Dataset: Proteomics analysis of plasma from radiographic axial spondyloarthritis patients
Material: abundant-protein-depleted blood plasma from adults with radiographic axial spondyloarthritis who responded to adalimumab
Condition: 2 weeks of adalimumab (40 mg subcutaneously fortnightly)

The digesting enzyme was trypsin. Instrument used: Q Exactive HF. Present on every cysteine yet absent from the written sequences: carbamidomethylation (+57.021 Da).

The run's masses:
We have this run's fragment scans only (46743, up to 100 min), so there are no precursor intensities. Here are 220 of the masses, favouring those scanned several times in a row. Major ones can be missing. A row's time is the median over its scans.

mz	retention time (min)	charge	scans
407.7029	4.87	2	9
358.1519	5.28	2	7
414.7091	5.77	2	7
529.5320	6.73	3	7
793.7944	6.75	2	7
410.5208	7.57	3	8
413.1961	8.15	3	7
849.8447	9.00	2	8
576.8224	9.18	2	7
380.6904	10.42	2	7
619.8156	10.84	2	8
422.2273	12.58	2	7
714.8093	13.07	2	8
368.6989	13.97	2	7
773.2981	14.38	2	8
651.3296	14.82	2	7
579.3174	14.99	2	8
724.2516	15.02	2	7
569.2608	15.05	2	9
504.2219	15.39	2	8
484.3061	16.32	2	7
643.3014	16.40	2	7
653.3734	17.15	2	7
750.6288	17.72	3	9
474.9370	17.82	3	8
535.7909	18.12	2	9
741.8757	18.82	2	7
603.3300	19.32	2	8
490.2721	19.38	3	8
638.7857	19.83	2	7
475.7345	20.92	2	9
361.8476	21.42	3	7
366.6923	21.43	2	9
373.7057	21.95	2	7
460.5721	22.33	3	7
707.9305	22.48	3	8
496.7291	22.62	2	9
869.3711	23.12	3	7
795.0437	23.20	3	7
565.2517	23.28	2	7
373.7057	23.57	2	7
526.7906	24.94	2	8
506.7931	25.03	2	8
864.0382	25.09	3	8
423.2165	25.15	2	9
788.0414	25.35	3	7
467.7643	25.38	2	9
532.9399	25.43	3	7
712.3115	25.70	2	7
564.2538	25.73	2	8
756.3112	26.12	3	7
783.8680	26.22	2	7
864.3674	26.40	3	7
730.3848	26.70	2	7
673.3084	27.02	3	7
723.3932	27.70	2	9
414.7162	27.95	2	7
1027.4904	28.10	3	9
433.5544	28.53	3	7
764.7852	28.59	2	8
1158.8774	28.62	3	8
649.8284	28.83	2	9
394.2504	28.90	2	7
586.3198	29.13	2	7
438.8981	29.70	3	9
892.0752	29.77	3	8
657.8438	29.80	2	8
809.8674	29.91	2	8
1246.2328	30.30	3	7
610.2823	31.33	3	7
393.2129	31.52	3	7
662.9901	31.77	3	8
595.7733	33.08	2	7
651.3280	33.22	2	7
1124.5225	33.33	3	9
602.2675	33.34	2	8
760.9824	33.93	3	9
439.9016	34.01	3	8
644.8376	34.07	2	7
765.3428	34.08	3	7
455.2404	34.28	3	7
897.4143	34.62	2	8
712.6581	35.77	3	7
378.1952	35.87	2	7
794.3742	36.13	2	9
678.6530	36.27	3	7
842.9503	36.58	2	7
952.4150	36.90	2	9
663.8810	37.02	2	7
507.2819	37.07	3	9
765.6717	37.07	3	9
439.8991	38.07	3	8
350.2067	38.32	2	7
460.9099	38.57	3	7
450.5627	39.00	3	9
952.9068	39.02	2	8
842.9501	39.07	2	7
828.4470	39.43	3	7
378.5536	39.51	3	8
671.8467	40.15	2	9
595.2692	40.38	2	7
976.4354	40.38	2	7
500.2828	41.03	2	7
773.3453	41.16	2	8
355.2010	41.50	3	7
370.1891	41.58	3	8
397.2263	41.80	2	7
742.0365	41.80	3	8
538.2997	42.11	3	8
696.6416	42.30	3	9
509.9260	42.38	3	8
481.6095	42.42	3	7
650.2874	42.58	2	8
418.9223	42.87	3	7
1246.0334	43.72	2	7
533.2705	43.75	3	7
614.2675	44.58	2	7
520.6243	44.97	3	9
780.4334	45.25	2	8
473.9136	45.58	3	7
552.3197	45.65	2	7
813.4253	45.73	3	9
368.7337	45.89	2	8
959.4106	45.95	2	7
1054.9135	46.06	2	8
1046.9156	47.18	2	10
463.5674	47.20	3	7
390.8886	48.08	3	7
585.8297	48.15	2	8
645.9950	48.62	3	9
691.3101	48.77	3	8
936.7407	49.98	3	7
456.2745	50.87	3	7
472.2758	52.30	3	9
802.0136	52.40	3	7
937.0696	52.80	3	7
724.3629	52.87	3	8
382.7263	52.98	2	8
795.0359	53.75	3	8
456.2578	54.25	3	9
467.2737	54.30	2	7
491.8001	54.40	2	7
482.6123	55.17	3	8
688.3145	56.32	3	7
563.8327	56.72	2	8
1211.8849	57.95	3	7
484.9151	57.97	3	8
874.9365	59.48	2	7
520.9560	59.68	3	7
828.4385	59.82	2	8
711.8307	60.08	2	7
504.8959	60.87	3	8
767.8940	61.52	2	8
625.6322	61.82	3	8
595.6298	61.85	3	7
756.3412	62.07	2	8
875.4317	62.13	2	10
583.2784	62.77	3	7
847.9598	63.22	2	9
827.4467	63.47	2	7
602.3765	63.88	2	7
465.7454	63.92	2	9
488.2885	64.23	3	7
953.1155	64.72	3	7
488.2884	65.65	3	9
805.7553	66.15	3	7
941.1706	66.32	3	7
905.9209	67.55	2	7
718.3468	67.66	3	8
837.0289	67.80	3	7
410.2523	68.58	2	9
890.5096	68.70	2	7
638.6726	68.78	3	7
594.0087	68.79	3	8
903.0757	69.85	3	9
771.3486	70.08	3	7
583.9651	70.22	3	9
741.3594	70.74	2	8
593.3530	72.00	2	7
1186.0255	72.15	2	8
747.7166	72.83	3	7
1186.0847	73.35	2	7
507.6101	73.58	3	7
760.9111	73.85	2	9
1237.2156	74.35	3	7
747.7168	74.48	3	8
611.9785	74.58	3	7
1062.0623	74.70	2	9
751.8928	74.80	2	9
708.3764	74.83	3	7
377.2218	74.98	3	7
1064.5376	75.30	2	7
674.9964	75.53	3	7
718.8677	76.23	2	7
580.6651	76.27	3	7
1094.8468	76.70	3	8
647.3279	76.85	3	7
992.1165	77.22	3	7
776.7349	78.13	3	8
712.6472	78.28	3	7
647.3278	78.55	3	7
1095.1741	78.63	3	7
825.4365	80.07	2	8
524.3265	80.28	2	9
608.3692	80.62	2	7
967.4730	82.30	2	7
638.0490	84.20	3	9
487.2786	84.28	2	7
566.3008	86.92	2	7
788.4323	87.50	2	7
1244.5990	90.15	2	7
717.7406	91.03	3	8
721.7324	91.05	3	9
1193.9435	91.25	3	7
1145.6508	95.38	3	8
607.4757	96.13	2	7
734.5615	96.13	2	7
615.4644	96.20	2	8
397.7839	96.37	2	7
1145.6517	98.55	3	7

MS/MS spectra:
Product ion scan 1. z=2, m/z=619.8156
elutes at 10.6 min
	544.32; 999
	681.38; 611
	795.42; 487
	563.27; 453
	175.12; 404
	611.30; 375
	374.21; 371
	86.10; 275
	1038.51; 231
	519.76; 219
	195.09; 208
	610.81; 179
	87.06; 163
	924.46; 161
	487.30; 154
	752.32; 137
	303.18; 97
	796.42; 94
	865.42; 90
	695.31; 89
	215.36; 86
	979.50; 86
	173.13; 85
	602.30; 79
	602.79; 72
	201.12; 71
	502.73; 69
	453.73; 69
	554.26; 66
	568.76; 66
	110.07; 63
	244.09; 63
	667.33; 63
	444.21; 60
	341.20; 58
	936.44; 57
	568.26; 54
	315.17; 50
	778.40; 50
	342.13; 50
Ion assignments: 86.10 (L/I immonium) | 87.06 (N immonium) | 110.07 (H immonium) | 173.13 (a2) | 175.12 (y1) | 195.09 (int HG) | 201.12 (b2) | 244.09 (int NE) | 303.18 (y2) | 315.17 (b3) | 341.20 (y6^2) | 374.21 (y3) | 444.21 (b4) | 453.73 (y8-18^2) | 487.30 (y4) | 519.76 (y9^2) | 544.32 (y5) | 554.26 (y10-18^2) | 563.27 (y10^2) | 610.81 (p-18^2) | 611.30 (p-17^2) | 681.38 (y6) | 695.31 (b6) | 752.32 (b7) | 778.40 (y7-17) | 795.42 (y7) | 865.42 (b8) | 924.46 (y8) | 936.44 (b9) | 1038.51 (y9)
ID: LSNENHGIAQR
Confidence: very strong, 99%
From: Inter-alpha-trypsin inhibitor heavy chain H2 (ITIH2, P19823)

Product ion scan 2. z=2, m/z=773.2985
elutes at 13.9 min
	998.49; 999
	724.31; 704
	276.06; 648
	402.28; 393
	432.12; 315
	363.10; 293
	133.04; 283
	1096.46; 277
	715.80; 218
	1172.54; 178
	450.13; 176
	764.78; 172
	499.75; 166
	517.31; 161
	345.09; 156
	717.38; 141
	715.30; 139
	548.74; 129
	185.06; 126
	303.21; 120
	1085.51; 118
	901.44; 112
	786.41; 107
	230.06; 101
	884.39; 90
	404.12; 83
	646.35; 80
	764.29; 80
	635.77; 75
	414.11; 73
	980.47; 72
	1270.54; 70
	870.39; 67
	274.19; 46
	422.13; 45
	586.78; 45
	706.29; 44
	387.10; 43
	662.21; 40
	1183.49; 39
Ion assignments: 133.04 (a1) | 276.06 (b2) | 303.21 (y2) | 345.09 (b3-18) | 363.10 (b3) | 402.28 (y3) | 422.13 (a4) | 432.12 (b4-18) | 450.13 (b4) | 499.75 (y9-98^2) | 517.31 (y4) | 548.74 (y9^2) | 586.78 (y11-98^2) | 635.77 (y11^2) | 646.35 (y5) | 662.21 (b6) | 717.38 (y6) | 724.31 (p-98^2) | 764.29 (p-18^2) | 764.78 (p-17^2) | 786.41 (y7-98) | 884.39 (y7) | 901.44 (y8-98) | 998.49 (y9-98) | 1085.51 (y10-98) | 1096.46 (y9) | 1172.54 (y11-98) | 1183.49 (y10) | 1270.54 (y11)
ID: CDSSPDS[Phospho]AEDVRK
Confidence: very strong, 99%
From: Alpha-2-HS-glycoprotein (AHSG, P02765)

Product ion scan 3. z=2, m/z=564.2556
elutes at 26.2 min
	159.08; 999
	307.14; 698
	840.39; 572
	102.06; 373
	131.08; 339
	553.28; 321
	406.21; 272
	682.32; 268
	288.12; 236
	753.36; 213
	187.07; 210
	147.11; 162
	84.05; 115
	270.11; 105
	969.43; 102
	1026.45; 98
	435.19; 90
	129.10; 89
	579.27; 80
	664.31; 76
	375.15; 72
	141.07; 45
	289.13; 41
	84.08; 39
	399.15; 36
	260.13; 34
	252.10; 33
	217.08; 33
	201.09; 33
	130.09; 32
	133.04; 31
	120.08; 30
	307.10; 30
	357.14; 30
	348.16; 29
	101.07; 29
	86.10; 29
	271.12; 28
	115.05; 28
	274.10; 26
Ion assignments: 84.05 (E-18 immonium) | 84.08 (K-17 immonium) | 102.06 (E immonium) | 120.08 (F immonium) | 129.10 (y1-18) | 130.09 (y1-17) | 131.08 (a2) | 133.04 (C(cam) immonium) | 141.07 (b2-18) | 147.11 (y1) | 159.08 (b2) | 187.07 (int GE) | 201.09 (int AE) | 217.08 (int ES) | 260.13 (a3) | 270.11 (b3-18) | 274.10 (int GES) | 288.12 (b3) | 307.14 (y2) | 348.16 (int AEF) | 357.14 (b4-18) | 375.15 (b4) | 406.21 (y3) | 435.19 (int SAEF) | 553.28 (y4) | 664.31 (y5-18) | 682.32 (y5) | 753.36 (y6) | 840.39 (y7) | 969.43 (y8) | 1026.45 (y9)
ID: TGESAEFVCK
Confidence: very strong, 99%
From: Complement factor H-related protein 1 (CFHR1, Q03591)

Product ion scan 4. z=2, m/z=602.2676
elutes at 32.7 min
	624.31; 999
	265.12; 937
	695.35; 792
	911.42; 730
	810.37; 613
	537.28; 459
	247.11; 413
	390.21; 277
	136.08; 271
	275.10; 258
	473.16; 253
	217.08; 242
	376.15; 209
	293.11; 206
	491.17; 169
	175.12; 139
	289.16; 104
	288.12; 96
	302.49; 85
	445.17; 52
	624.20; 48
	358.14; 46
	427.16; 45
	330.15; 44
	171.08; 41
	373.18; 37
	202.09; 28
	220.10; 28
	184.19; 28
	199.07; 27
Ion assignments: 136.08 (Y immonium) | 175.12 (y1) | 199.07 (int TD-18) | 217.08 (int TD) | 265.12 (a2) | 275.10 (b2-18) | 288.12 (int TDA) | 289.16 (y2) | 293.11 (b2) | 373.18 (y3-17) | 376.15 (b3-18) | 390.21 (y3) | 491.17 (b4-18) | 537.28 (y4) | 624.31 (y5) | 695.35 (y6) | 810.37 (y7) | 911.42 (y8)
ID: EYTDASFTNR
Confidence: very strong, 99%
From: Ceruloplasmin (CP, P00450)

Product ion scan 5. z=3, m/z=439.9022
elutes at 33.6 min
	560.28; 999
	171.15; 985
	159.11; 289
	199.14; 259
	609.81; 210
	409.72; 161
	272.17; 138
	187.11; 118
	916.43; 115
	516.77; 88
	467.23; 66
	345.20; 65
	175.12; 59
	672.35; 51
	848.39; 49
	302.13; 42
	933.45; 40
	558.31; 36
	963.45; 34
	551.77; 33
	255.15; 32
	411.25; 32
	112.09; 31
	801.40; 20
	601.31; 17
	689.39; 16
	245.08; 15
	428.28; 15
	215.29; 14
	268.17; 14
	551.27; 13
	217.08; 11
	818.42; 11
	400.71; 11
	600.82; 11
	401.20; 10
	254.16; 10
Ion assignments: 112.09 (R-17 immonium) | 159.11 (int VS-28) | 171.15 (a2) | 175.12 (y1) | 187.11 (int VS) | 199.14 (b2) | 217.08 (int DE-28) | 245.08 (int DE) | 254.16 (y2-18) | 255.15 (y2-17) | 268.17 (b3-18) | 272.17 (y2) | 302.13 (int SVD) | 345.20 (y5^2) | 400.71 (y6-18^2) | 401.20 (y6-17^2) | 409.72 (y6^2) | 411.25 (y3-17) | 428.28 (y3) | 467.23 (y7^2) | 516.77 (y8^2) | 551.27 (y9-18^2) | 551.77 (y9-17^2) | 558.31 (y4-17) | 560.28 (y9^2) | 600.82 (y10-18^2) | 601.31 (y10-17^2) | 609.81 (y10^2) | 672.35 (y5-17) | 689.39 (y5) | 801.40 (y6-17) | 818.42 (y6) | 916.43 (y7-17) | 933.45 (y7)
ID: VVSVDENFRPR
Confidence: very strong, 99%
From: Pregnancy zone protein (PZP, P20742)

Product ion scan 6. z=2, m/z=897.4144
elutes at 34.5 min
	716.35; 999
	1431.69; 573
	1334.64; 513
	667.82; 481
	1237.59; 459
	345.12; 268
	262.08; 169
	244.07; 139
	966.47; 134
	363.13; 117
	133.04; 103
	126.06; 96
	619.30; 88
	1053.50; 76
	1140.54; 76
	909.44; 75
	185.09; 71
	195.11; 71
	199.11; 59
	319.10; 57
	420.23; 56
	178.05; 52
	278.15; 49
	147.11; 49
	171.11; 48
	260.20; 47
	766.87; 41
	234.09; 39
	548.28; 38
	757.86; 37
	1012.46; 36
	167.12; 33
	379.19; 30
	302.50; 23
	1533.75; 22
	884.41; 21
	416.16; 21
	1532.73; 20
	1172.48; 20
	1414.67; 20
Ion assignments: 133.04 (a1) | 147.11 (y1) | 167.12 (int PP-28) | 171.11 (int TP-28) | 185.09 (int PS) | 195.11 (int PP) | 199.11 (int TP) | 234.09 (a2) | 244.07 (b2-18) | 260.20 (y2) | 262.08 (b2) | 345.12 (b3-18) | 363.13 (b3) | 420.23 (y3) | 548.28 (y4) | 619.30 (y11^2) | 667.82 (y12^2) | 716.35 (y13^2) | 757.86 (y14-18^2) | 766.87 (y14^2) | 909.44 (y7) | 966.47 (y8) | 1053.50 (y9) | 1140.54 (y10) | 1237.59 (y11) | 1334.64 (y12) | 1414.67 (y13-17) | 1431.69 (y13) | 1532.73 (y14)
ID: CTTPPPSSGPTYQCLK
Confidence: very strong, 99%
From: Plasminogen (PLG, P00747)

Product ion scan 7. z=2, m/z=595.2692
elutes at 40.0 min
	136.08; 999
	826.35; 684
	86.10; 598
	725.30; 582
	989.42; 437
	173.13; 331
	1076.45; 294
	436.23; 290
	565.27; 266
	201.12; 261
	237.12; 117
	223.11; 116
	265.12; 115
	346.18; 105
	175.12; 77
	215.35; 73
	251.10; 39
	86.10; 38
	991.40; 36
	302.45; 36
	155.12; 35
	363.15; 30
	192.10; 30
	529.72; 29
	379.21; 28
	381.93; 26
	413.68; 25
Ion assignments: 86.10 (L/I immonium) | 136.08 (Y immonium) | 173.13 (a2) | 175.12 (y1) | 201.12 (b2) | 223.11 (int SY-28) | 237.12 (int YT-28) | 251.10 (int SY) | 265.12 (int YT) | 346.18 (b3-18) | 363.15 (y6^2) | 379.21 (y3) | 413.68 (y7^2) | 436.23 (y4) | 529.72 (y9-18^2) | 565.27 (y5) | 725.30 (y6) | 826.35 (y7) | 989.42 (y8) | 1076.45 (y9)
ID: LSYTCEGGFR
Confidence: very strong, 99%
From: Complement factor H (CFH, P08603)

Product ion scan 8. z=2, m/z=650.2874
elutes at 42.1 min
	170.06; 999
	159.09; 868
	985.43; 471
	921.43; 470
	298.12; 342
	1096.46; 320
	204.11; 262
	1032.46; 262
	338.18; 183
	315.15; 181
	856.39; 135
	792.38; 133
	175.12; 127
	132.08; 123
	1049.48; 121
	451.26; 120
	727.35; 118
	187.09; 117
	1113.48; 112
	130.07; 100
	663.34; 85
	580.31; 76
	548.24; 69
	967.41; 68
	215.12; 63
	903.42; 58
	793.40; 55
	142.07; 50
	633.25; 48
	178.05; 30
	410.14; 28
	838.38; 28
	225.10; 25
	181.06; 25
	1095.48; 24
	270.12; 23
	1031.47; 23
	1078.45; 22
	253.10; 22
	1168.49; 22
Ion assignments: 159.09 (W immonium) | 175.12 (y1) | 298.12 (b2-17) | 315.15 (b2) | 338.18 (y2) | 451.26 (y3) | 548.24 (y8-18^2) | 580.31 (y4) | 663.34 (y5-64) | 727.35 (y5) | 838.38 (y6-18) | 856.39 (y6) | 921.43 (y7-64) | 967.41 (y7-18) | 985.43 (y7) | 1095.48 (y8-18) | 1096.46 (y8-17) | 1113.48 (y8)
ID: WQEEM[Oxidation]ELYR
Confidence: very strong, 99%
From: Apolipoprotein A-I (APOA1, P02647)

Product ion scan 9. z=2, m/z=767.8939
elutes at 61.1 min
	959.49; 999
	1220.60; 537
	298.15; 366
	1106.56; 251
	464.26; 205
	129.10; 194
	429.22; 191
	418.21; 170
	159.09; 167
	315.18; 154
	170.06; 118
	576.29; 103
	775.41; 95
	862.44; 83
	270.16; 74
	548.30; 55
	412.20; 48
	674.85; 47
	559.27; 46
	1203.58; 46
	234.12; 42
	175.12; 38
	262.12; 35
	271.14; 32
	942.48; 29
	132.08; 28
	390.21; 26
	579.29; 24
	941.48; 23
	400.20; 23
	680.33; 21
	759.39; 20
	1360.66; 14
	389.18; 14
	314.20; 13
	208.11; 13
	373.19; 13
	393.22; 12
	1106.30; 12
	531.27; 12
Ion assignments: 159.09 (W immonium) | 175.12 (y1) | 234.12 (int NF-28) | 262.12 (int NF) | 298.15 (b2-17) | 315.18 (b2) | 390.21 (int KNF) | 393.22 (y3) | 412.20 (b3-17) | 429.22 (b3) | 464.26 (y4) | 559.27 (b4-17) | 576.29 (b4) | 579.29 (y5) | 674.85 (y12^2) | 775.41 (y7) | 862.44 (y8) | 941.48 (y9-18) | 959.49 (y9) | 1106.56 (y10) | 1203.58 (y11-17) | 1220.60 (y11) | 1360.66 (b12)
ID: WKNFPSPVDAAFR
Confidence: very strong, 99%
From: Hemopexin (HPX, P02790)

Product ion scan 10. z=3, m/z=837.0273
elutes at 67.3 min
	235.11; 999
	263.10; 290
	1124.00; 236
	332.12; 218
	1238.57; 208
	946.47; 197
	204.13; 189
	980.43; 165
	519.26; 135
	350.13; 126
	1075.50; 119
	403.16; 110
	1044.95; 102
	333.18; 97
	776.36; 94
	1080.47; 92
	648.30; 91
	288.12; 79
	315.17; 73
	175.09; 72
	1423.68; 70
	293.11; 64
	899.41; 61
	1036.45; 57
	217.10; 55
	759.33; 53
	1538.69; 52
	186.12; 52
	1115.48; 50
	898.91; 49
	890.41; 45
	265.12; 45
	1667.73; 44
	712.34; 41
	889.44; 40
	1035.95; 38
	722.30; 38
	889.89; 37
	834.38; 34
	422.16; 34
Ion assignments: 186.12 (y2-18) | 204.13 (y2) | 235.11 (a2) | 263.10 (b2) | 265.12 (int EY-28) | 288.12 (int SAE) | 293.11 (int EY) | 315.17 (y3-18) | 332.12 (b3-18) | 333.18 (y3) | 350.13 (b3) | 403.16 (b4-18) | 422.16 (int EYE) | 519.26 (y4) | 648.30 (y5) | 712.34 (y12^2) | 759.33 (y6-17) | 776.36 (y6) | 834.38 (y14^2) | 889.44 (y7) | 889.89 (y15-18^2) | 898.91 (y15^2) | 899.41 (y15^2 iso1) | 946.47 (y8) | 980.43 (y16^2) | 1035.95 (y17-18^2) | 1036.45 (y17-18^2 iso1) | 1044.95 (y17^2) | 1075.50 (y9) | 1080.47 (y18^2) | 1115.48 (y19-17^2) | 1124.00 (y19^2) | 1238.57 (y10) | 1423.68 (y12)
ID: DFSAEYEEDGKYEGLQEWEGK
Confidence: very strong, 99%
From: Apolipoprotein B-100 (APOB, P04114)

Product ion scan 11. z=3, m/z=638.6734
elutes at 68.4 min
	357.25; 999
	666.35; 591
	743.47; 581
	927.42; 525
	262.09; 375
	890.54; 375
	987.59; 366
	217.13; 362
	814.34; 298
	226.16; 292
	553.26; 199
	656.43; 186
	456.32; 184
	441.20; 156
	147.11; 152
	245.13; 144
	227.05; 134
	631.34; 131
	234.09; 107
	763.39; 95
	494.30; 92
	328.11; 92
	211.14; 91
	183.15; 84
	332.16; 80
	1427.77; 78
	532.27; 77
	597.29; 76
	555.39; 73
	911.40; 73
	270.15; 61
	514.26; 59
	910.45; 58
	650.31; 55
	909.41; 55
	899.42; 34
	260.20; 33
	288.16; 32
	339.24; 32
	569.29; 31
Ion assignments: 147.11 (y1) | 183.15 (int LP-28) | 211.14 (int LP) | 217.13 (int PF-28) | 226.16 (int PK) | 234.09 (a2) | 245.13 (int PF) | 260.20 (y2) | 262.09 (b2) | 270.15 (int STV-18) | 288.16 (int STV) | 328.11 (int PDD) | 332.16 (int PFS) | 339.24 (y3-18) | 357.25 (y3) | 441.20 (int PDDL) | 456.32 (y4) | 494.30 (y9^2) | 532.27 (int PFSTV) | 553.26 (int PKPDD) | 555.39 (y5) | 631.34 (int PFSTVV) | 656.43 (y6) | 666.35 (int PKPDDL) | 743.47 (y7) | 814.34 (b7) | 890.54 (y8) | 899.42 (a8) | 909.41 (b8-18) | 927.42 (b8) | 987.59 (y9) | 1427.77 (y13)
ID: TCPKPDDLPFSTVVPLK
Confidence: very strong, 99%
From: Beta-2-glycoprotein 1 (APOH, P02749)

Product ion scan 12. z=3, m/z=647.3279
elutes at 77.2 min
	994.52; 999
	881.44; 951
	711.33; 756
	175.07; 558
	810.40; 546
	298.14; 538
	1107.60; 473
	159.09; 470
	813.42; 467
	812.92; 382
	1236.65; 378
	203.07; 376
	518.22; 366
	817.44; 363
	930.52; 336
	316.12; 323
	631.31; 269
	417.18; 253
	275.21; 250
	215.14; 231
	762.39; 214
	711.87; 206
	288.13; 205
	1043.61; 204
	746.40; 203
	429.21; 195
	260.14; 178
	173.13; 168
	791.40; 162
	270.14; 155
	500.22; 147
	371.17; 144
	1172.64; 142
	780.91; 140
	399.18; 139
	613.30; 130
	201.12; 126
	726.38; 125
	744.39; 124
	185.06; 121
Ion assignments: 159.09 (W immonium) | 173.13 (int SI-28) | 175.07 (a2) | 185.06 (b2-18) | 201.12 (int SI) | 203.07 (b2) | 215.14 (int IT) | 275.21 (y2) | 298.14 (b3-18) | 399.18 (b4-18) | 417.18 (int TWE) | 429.21 (int WEI) | 518.22 (int TTWE) | 711.33 (y6) | 711.87 (y12^2) | 746.40 (y7-64) | 762.39 (y13^2) | 780.91 (y14-64^2) | 810.40 (y7) | 812.92 (y14^2) | 813.42 (y14^2 iso1) | 817.44 (y8-64) | 881.44 (y8) | 930.52 (y9-64) | 994.52 (y9) | 1043.61 (y10-64) | 1107.60 (y10) | 1172.64 (y11-64) | 1236.65 (y11)
ID: DSITTWEILAVSM[Oxidation]SDKK
Confidence: very strong, 99%
From: Complement C3 (C3, P01024)

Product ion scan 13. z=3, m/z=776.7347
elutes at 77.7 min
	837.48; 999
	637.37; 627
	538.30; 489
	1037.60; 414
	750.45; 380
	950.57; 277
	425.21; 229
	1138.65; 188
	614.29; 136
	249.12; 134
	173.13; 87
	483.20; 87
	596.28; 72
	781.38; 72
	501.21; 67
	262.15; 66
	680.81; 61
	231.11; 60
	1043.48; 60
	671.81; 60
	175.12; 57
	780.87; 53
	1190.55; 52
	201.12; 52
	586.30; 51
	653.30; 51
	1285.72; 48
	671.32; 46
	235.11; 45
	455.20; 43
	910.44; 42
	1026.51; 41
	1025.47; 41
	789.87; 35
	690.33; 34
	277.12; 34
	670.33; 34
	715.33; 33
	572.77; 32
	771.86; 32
Ion assignments: 173.13 (int SL-28) | 175.12 (y1) | 201.12 (int SL) | 235.11 (int FS) | 249.12 (a2) | 262.15 (y2) | 277.12 (b2) | 425.21 (y3) | 483.20 (b4-18) | 501.21 (b4) | 538.30 (y4) | 586.30 (a5) | 596.28 (b5-18) | 614.29 (b5) | 637.37 (y5) | 653.30 (b6-18) | 671.32 (b6) | 680.81 (b12-18^2) | 750.45 (y6) | 780.87 (b14-18^2) | 781.38 (b14-18^2 iso1) | 789.87 (b14^2) | 837.48 (y7) | 910.44 (b8-18) | 950.57 (y8) | 1025.47 (b9-18) | 1037.60 (y9) | 1043.48 (b9) | 1138.65 (y10) | 1190.55 (b10) | 1285.72 (y11)
ID: EFSHLGKEDFTSLSLVLYSR
Confidence: very strong, 99%
From: Vitamin D-binding protein (GC, P02774)

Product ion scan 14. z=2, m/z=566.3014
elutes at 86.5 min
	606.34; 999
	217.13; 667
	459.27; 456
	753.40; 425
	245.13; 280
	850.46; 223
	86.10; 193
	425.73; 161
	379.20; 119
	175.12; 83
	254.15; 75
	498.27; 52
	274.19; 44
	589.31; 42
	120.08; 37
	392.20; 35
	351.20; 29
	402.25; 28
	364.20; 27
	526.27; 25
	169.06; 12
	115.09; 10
Ion assignments: 86.10 (L/I immonium) | 120.08 (F immonium) | 169.06 (b2) | 175.12 (y1) | 217.13 (int PF-28) | 245.13 (int PF) | 254.15 (a3) | 274.19 (y2) | 351.20 (a4) | 379.20 (b4) | 392.20 (int PFF) | 402.25 (y3) | 425.73 (y7^2) | 459.27 (y4) | 498.27 (a5) | 526.27 (b5) | 589.31 (y5-17) | 606.34 (y5) | 753.40 (y6) | 850.46 (y7)
ID: [Gln->pyro-Glu]-QGIPFFGQVR
Confidence: very strong, 99%
From: Alpha-2-macroglobulin (A2M, P01023)

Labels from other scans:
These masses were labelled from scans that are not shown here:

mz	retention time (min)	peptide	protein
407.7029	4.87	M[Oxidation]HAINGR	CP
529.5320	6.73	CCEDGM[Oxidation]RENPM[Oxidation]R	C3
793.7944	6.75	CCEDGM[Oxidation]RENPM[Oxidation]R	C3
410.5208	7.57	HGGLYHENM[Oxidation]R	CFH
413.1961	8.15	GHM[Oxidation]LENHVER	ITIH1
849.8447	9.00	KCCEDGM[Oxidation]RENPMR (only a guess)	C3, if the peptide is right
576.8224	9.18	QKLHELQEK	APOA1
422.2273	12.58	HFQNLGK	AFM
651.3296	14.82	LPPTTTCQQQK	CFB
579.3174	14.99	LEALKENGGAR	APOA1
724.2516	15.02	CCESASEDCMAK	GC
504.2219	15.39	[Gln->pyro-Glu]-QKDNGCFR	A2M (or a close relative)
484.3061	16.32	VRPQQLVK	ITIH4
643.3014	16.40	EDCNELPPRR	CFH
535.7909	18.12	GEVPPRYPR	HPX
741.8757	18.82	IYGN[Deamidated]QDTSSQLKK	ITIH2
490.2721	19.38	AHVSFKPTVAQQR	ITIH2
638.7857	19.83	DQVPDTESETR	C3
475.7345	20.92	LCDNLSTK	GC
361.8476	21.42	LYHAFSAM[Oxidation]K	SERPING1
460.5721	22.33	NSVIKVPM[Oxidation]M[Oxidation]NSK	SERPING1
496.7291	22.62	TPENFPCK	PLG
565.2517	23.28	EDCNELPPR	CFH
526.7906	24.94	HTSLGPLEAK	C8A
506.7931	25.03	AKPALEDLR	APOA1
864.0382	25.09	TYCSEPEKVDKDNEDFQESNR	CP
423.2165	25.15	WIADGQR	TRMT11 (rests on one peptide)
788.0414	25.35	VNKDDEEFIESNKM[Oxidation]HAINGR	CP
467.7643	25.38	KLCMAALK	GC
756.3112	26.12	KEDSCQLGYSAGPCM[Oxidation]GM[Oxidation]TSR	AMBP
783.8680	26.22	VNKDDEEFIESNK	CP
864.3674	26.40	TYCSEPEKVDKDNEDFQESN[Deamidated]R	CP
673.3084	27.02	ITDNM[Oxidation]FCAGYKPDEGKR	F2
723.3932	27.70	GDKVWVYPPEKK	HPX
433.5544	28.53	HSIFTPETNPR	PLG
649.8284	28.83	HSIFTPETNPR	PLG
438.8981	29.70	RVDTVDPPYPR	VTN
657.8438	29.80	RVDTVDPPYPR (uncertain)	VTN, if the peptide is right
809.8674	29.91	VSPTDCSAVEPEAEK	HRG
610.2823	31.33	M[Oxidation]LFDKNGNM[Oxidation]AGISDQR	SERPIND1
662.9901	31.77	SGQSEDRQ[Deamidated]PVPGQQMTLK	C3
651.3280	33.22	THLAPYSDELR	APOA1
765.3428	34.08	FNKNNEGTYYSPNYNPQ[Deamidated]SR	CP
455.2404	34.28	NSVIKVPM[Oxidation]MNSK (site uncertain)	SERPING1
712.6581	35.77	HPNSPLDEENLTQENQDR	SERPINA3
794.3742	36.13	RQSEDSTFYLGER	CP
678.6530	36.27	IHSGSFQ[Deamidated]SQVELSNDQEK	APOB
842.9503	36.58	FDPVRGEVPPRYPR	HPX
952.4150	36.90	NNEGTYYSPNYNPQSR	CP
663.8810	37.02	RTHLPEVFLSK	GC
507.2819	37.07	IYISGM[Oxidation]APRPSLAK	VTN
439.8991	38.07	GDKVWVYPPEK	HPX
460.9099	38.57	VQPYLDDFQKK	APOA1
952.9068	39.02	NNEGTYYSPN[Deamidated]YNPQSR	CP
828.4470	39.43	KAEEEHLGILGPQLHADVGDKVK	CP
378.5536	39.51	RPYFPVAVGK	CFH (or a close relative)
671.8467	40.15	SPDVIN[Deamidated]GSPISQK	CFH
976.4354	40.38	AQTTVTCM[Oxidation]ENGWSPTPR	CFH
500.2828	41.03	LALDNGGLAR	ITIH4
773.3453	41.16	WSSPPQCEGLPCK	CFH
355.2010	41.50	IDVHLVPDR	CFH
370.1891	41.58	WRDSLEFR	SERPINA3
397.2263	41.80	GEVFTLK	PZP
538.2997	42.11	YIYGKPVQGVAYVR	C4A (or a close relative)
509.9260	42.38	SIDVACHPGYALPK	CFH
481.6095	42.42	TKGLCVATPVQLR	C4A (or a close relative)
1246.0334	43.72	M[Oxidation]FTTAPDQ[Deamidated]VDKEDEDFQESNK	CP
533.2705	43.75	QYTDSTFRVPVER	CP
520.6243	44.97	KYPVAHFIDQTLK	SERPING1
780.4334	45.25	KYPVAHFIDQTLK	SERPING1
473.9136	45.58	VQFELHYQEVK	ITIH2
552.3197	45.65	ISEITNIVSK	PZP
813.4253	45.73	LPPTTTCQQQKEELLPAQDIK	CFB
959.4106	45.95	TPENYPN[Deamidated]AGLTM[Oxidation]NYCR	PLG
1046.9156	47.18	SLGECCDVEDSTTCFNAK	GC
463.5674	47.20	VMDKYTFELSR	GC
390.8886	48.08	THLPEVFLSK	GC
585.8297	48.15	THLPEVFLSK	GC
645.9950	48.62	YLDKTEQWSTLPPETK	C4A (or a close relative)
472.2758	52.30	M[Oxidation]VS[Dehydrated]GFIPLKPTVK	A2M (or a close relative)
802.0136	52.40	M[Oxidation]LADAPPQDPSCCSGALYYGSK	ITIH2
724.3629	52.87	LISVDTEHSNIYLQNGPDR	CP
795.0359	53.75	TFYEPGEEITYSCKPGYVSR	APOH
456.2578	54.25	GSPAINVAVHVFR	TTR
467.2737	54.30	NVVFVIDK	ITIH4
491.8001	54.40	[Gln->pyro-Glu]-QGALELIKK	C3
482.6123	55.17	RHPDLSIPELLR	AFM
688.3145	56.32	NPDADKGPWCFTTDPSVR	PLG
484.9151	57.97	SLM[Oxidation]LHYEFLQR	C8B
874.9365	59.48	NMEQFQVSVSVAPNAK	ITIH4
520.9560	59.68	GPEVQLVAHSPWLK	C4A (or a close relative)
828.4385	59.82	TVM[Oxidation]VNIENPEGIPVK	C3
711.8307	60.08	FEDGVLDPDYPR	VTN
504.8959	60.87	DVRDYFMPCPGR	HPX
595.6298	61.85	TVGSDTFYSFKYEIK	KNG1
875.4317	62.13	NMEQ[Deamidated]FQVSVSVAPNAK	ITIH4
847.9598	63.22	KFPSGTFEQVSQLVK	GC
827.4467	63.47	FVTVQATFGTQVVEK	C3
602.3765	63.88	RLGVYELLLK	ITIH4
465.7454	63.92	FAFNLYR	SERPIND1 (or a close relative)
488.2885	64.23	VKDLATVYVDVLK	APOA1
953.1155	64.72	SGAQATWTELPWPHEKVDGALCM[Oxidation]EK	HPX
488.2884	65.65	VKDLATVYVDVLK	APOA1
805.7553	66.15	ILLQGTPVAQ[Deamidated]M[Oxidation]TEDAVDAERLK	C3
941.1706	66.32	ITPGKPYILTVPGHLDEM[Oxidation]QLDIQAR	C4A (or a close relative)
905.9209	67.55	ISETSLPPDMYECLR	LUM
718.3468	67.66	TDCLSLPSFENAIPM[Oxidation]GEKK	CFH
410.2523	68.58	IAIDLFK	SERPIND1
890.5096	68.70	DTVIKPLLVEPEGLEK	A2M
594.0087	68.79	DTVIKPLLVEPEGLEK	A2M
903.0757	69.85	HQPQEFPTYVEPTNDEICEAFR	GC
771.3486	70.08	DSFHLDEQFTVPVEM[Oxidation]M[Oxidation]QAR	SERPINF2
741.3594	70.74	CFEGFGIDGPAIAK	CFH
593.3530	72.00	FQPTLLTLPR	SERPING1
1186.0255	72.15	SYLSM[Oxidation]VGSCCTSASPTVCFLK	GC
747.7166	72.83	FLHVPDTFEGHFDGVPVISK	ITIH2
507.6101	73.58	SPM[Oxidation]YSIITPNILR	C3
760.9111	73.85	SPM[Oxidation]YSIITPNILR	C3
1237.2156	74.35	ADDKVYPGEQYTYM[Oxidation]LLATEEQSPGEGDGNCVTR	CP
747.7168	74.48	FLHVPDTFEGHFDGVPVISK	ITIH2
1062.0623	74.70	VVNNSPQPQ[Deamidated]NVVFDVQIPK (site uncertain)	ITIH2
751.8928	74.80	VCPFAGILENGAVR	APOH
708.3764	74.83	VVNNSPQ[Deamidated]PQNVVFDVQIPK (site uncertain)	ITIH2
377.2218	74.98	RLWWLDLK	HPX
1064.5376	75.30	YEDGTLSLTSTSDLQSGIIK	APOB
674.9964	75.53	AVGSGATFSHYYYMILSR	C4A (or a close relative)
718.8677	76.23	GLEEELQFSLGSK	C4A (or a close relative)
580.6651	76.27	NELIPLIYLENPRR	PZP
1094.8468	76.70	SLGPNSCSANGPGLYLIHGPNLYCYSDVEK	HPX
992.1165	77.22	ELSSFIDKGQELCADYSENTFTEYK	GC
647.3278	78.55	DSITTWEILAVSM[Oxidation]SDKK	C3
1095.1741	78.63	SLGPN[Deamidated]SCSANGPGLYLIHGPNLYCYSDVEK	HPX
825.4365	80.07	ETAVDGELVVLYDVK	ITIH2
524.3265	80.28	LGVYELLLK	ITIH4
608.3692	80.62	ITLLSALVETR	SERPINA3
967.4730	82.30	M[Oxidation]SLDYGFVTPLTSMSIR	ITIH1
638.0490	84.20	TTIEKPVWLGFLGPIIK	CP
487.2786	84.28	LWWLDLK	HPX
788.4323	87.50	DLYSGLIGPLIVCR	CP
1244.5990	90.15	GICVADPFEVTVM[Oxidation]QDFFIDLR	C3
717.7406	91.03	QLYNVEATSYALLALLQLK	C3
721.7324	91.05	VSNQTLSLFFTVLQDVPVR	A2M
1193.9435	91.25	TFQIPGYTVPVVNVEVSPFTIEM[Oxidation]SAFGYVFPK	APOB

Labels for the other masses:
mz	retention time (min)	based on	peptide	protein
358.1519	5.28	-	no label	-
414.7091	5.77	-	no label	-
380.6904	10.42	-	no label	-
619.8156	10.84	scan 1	LSNENHGIAQR	ITIH2
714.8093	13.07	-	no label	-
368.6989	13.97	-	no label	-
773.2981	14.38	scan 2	CDSSPDS[Phospho]AEDVRK	AHSG
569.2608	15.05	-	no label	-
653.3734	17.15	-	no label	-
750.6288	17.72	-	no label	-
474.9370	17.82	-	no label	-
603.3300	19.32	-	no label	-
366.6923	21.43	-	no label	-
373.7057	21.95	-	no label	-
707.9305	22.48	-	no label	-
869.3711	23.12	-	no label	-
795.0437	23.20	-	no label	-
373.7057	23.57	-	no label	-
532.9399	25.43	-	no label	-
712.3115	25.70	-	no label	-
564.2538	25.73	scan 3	TGESAEFVCK	CFHR1
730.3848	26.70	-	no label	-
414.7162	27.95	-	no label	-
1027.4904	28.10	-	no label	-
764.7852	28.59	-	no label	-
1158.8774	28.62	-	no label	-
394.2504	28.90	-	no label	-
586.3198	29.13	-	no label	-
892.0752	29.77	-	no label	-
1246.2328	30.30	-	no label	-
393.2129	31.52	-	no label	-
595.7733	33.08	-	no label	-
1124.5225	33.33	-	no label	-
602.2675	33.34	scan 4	EYTDASFTNR	CP
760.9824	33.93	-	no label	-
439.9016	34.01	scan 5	VVSVDENFRPR	PZP
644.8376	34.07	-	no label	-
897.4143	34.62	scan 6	CTTPPPSSGPTYQCLK	PLG
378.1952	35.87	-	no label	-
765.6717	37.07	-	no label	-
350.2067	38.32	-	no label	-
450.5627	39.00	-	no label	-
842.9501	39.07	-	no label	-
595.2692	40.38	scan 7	LSYTCEGGFR	CFH
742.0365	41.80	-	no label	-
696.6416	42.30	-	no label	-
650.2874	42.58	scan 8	WQEEM[Oxidation]ELYR	APOA1
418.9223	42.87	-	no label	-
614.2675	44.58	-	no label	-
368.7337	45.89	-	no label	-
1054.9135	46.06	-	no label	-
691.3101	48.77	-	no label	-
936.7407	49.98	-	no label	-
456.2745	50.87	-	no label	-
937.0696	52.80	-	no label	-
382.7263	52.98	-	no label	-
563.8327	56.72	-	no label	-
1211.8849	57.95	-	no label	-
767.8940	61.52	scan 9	WKNFPSPVDAAFR	HPX
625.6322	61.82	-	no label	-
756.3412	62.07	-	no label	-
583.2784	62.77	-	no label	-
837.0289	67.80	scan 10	DFSAEYEEDGKYEGLQEWEGK	APOB
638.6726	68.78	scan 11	TCPKPDDLPFSTVVPLK	APOH
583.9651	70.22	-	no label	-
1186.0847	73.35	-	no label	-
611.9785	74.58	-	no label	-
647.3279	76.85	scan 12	DSITTWEILAVSM[Oxidation]SDKK	C3
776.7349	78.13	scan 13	EFSHLGKEDFTSLSLVLYSR	GC
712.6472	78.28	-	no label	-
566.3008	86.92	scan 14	[Gln->pyro-Glu]-QGIPFFGQVR	A2M
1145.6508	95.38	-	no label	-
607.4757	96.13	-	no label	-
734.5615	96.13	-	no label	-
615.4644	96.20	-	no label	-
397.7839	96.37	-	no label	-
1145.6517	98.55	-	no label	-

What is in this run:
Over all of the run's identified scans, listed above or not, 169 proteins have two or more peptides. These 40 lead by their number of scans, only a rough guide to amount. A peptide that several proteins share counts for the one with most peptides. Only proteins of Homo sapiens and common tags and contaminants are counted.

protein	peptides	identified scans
Complement C3 (C3, P01024)	246	1225
Alpha-2-macroglobulin (A2M, P01023)	216	1125
Apolipoprotein B-100 (APOB, P04114)	292	885
Ceruloplasmin (CP, P00450)	132	844
Hemopexin (HPX, P02790)	67	794
Complement factor H (CFH, P08603)	94	647
Complement C4-A (C4A, P0C0L4)	110	642
Vitamin D-binding protein (GC, P02774)	70	586
Plasminogen (PLG, P00747)	82	513
Inter-alpha-trypsin inhibitor heavy chain H2 (ITIH2, P19823)	56	362
Inter-alpha-trypsin inhibitor heavy chain H4 (ITIH4, Q14624)	57	319
Apolipoprotein A-I (APOA1, P02647)	51	291
Inter-alpha-trypsin inhibitor heavy chain H1 (ITIH1, P19827)	44	277
Complement factor B (CFB, P00751)	57	275
Pregnancy zone protein (PZP, P20742)	56	272
Complement C5 (C5, P01031)	83	269
Plasma protease C1 inhibitor (SERPING1, P05155)	28	197
Alpha-1-antichymotrypsin (SERPINA3, P01011)	30	187
Fibronectin (FN1, P02751)	72	174
Vitronectin (VTN, P04004)	22	167
Afamin (AFM, P43652)	42	157
Beta-2-glycoprotein 1 (APOH, P02749)	25	155
Kininogen-1 (KNG1, P01042)	33	138
Antithrombin-III (SERPINC1, P01008)	36	136
Prothrombin (F2, P00734)	33	135
Serotransferrin (TF, P02787)	51	130
Gelsolin (GSN, P06396)	36	119
Alpha-1B-glycoprotein (A1BG, P04217)	29	115
Heparin cofactor 2 (SERPIND1, P05546)	27	114
Complement component C7 (C7, P10643)	39	113
Keratin, type II cytoskeletal 1 (KRT1, P04264), a common contaminant	37	106
Complement component C8 beta chain (C8B, P07358)	30	106
Histidine-rich glycoprotein (HRG, P04196)	26	105
Trypsin (P00761, Sus scrofa), a common contaminant	10	104
Plasma kallikrein (KLKB1, P03952)	34	102
Angiotensinogen (AGT, P01019)	27	101
Complement component C6 (C6, P13671)	34	95
Complement component C9 (C9, P02748)	34	92
Complement C1r subcomponent (C1R, P00736)	37	91
Transthyretin (TTR, P02766)	18	86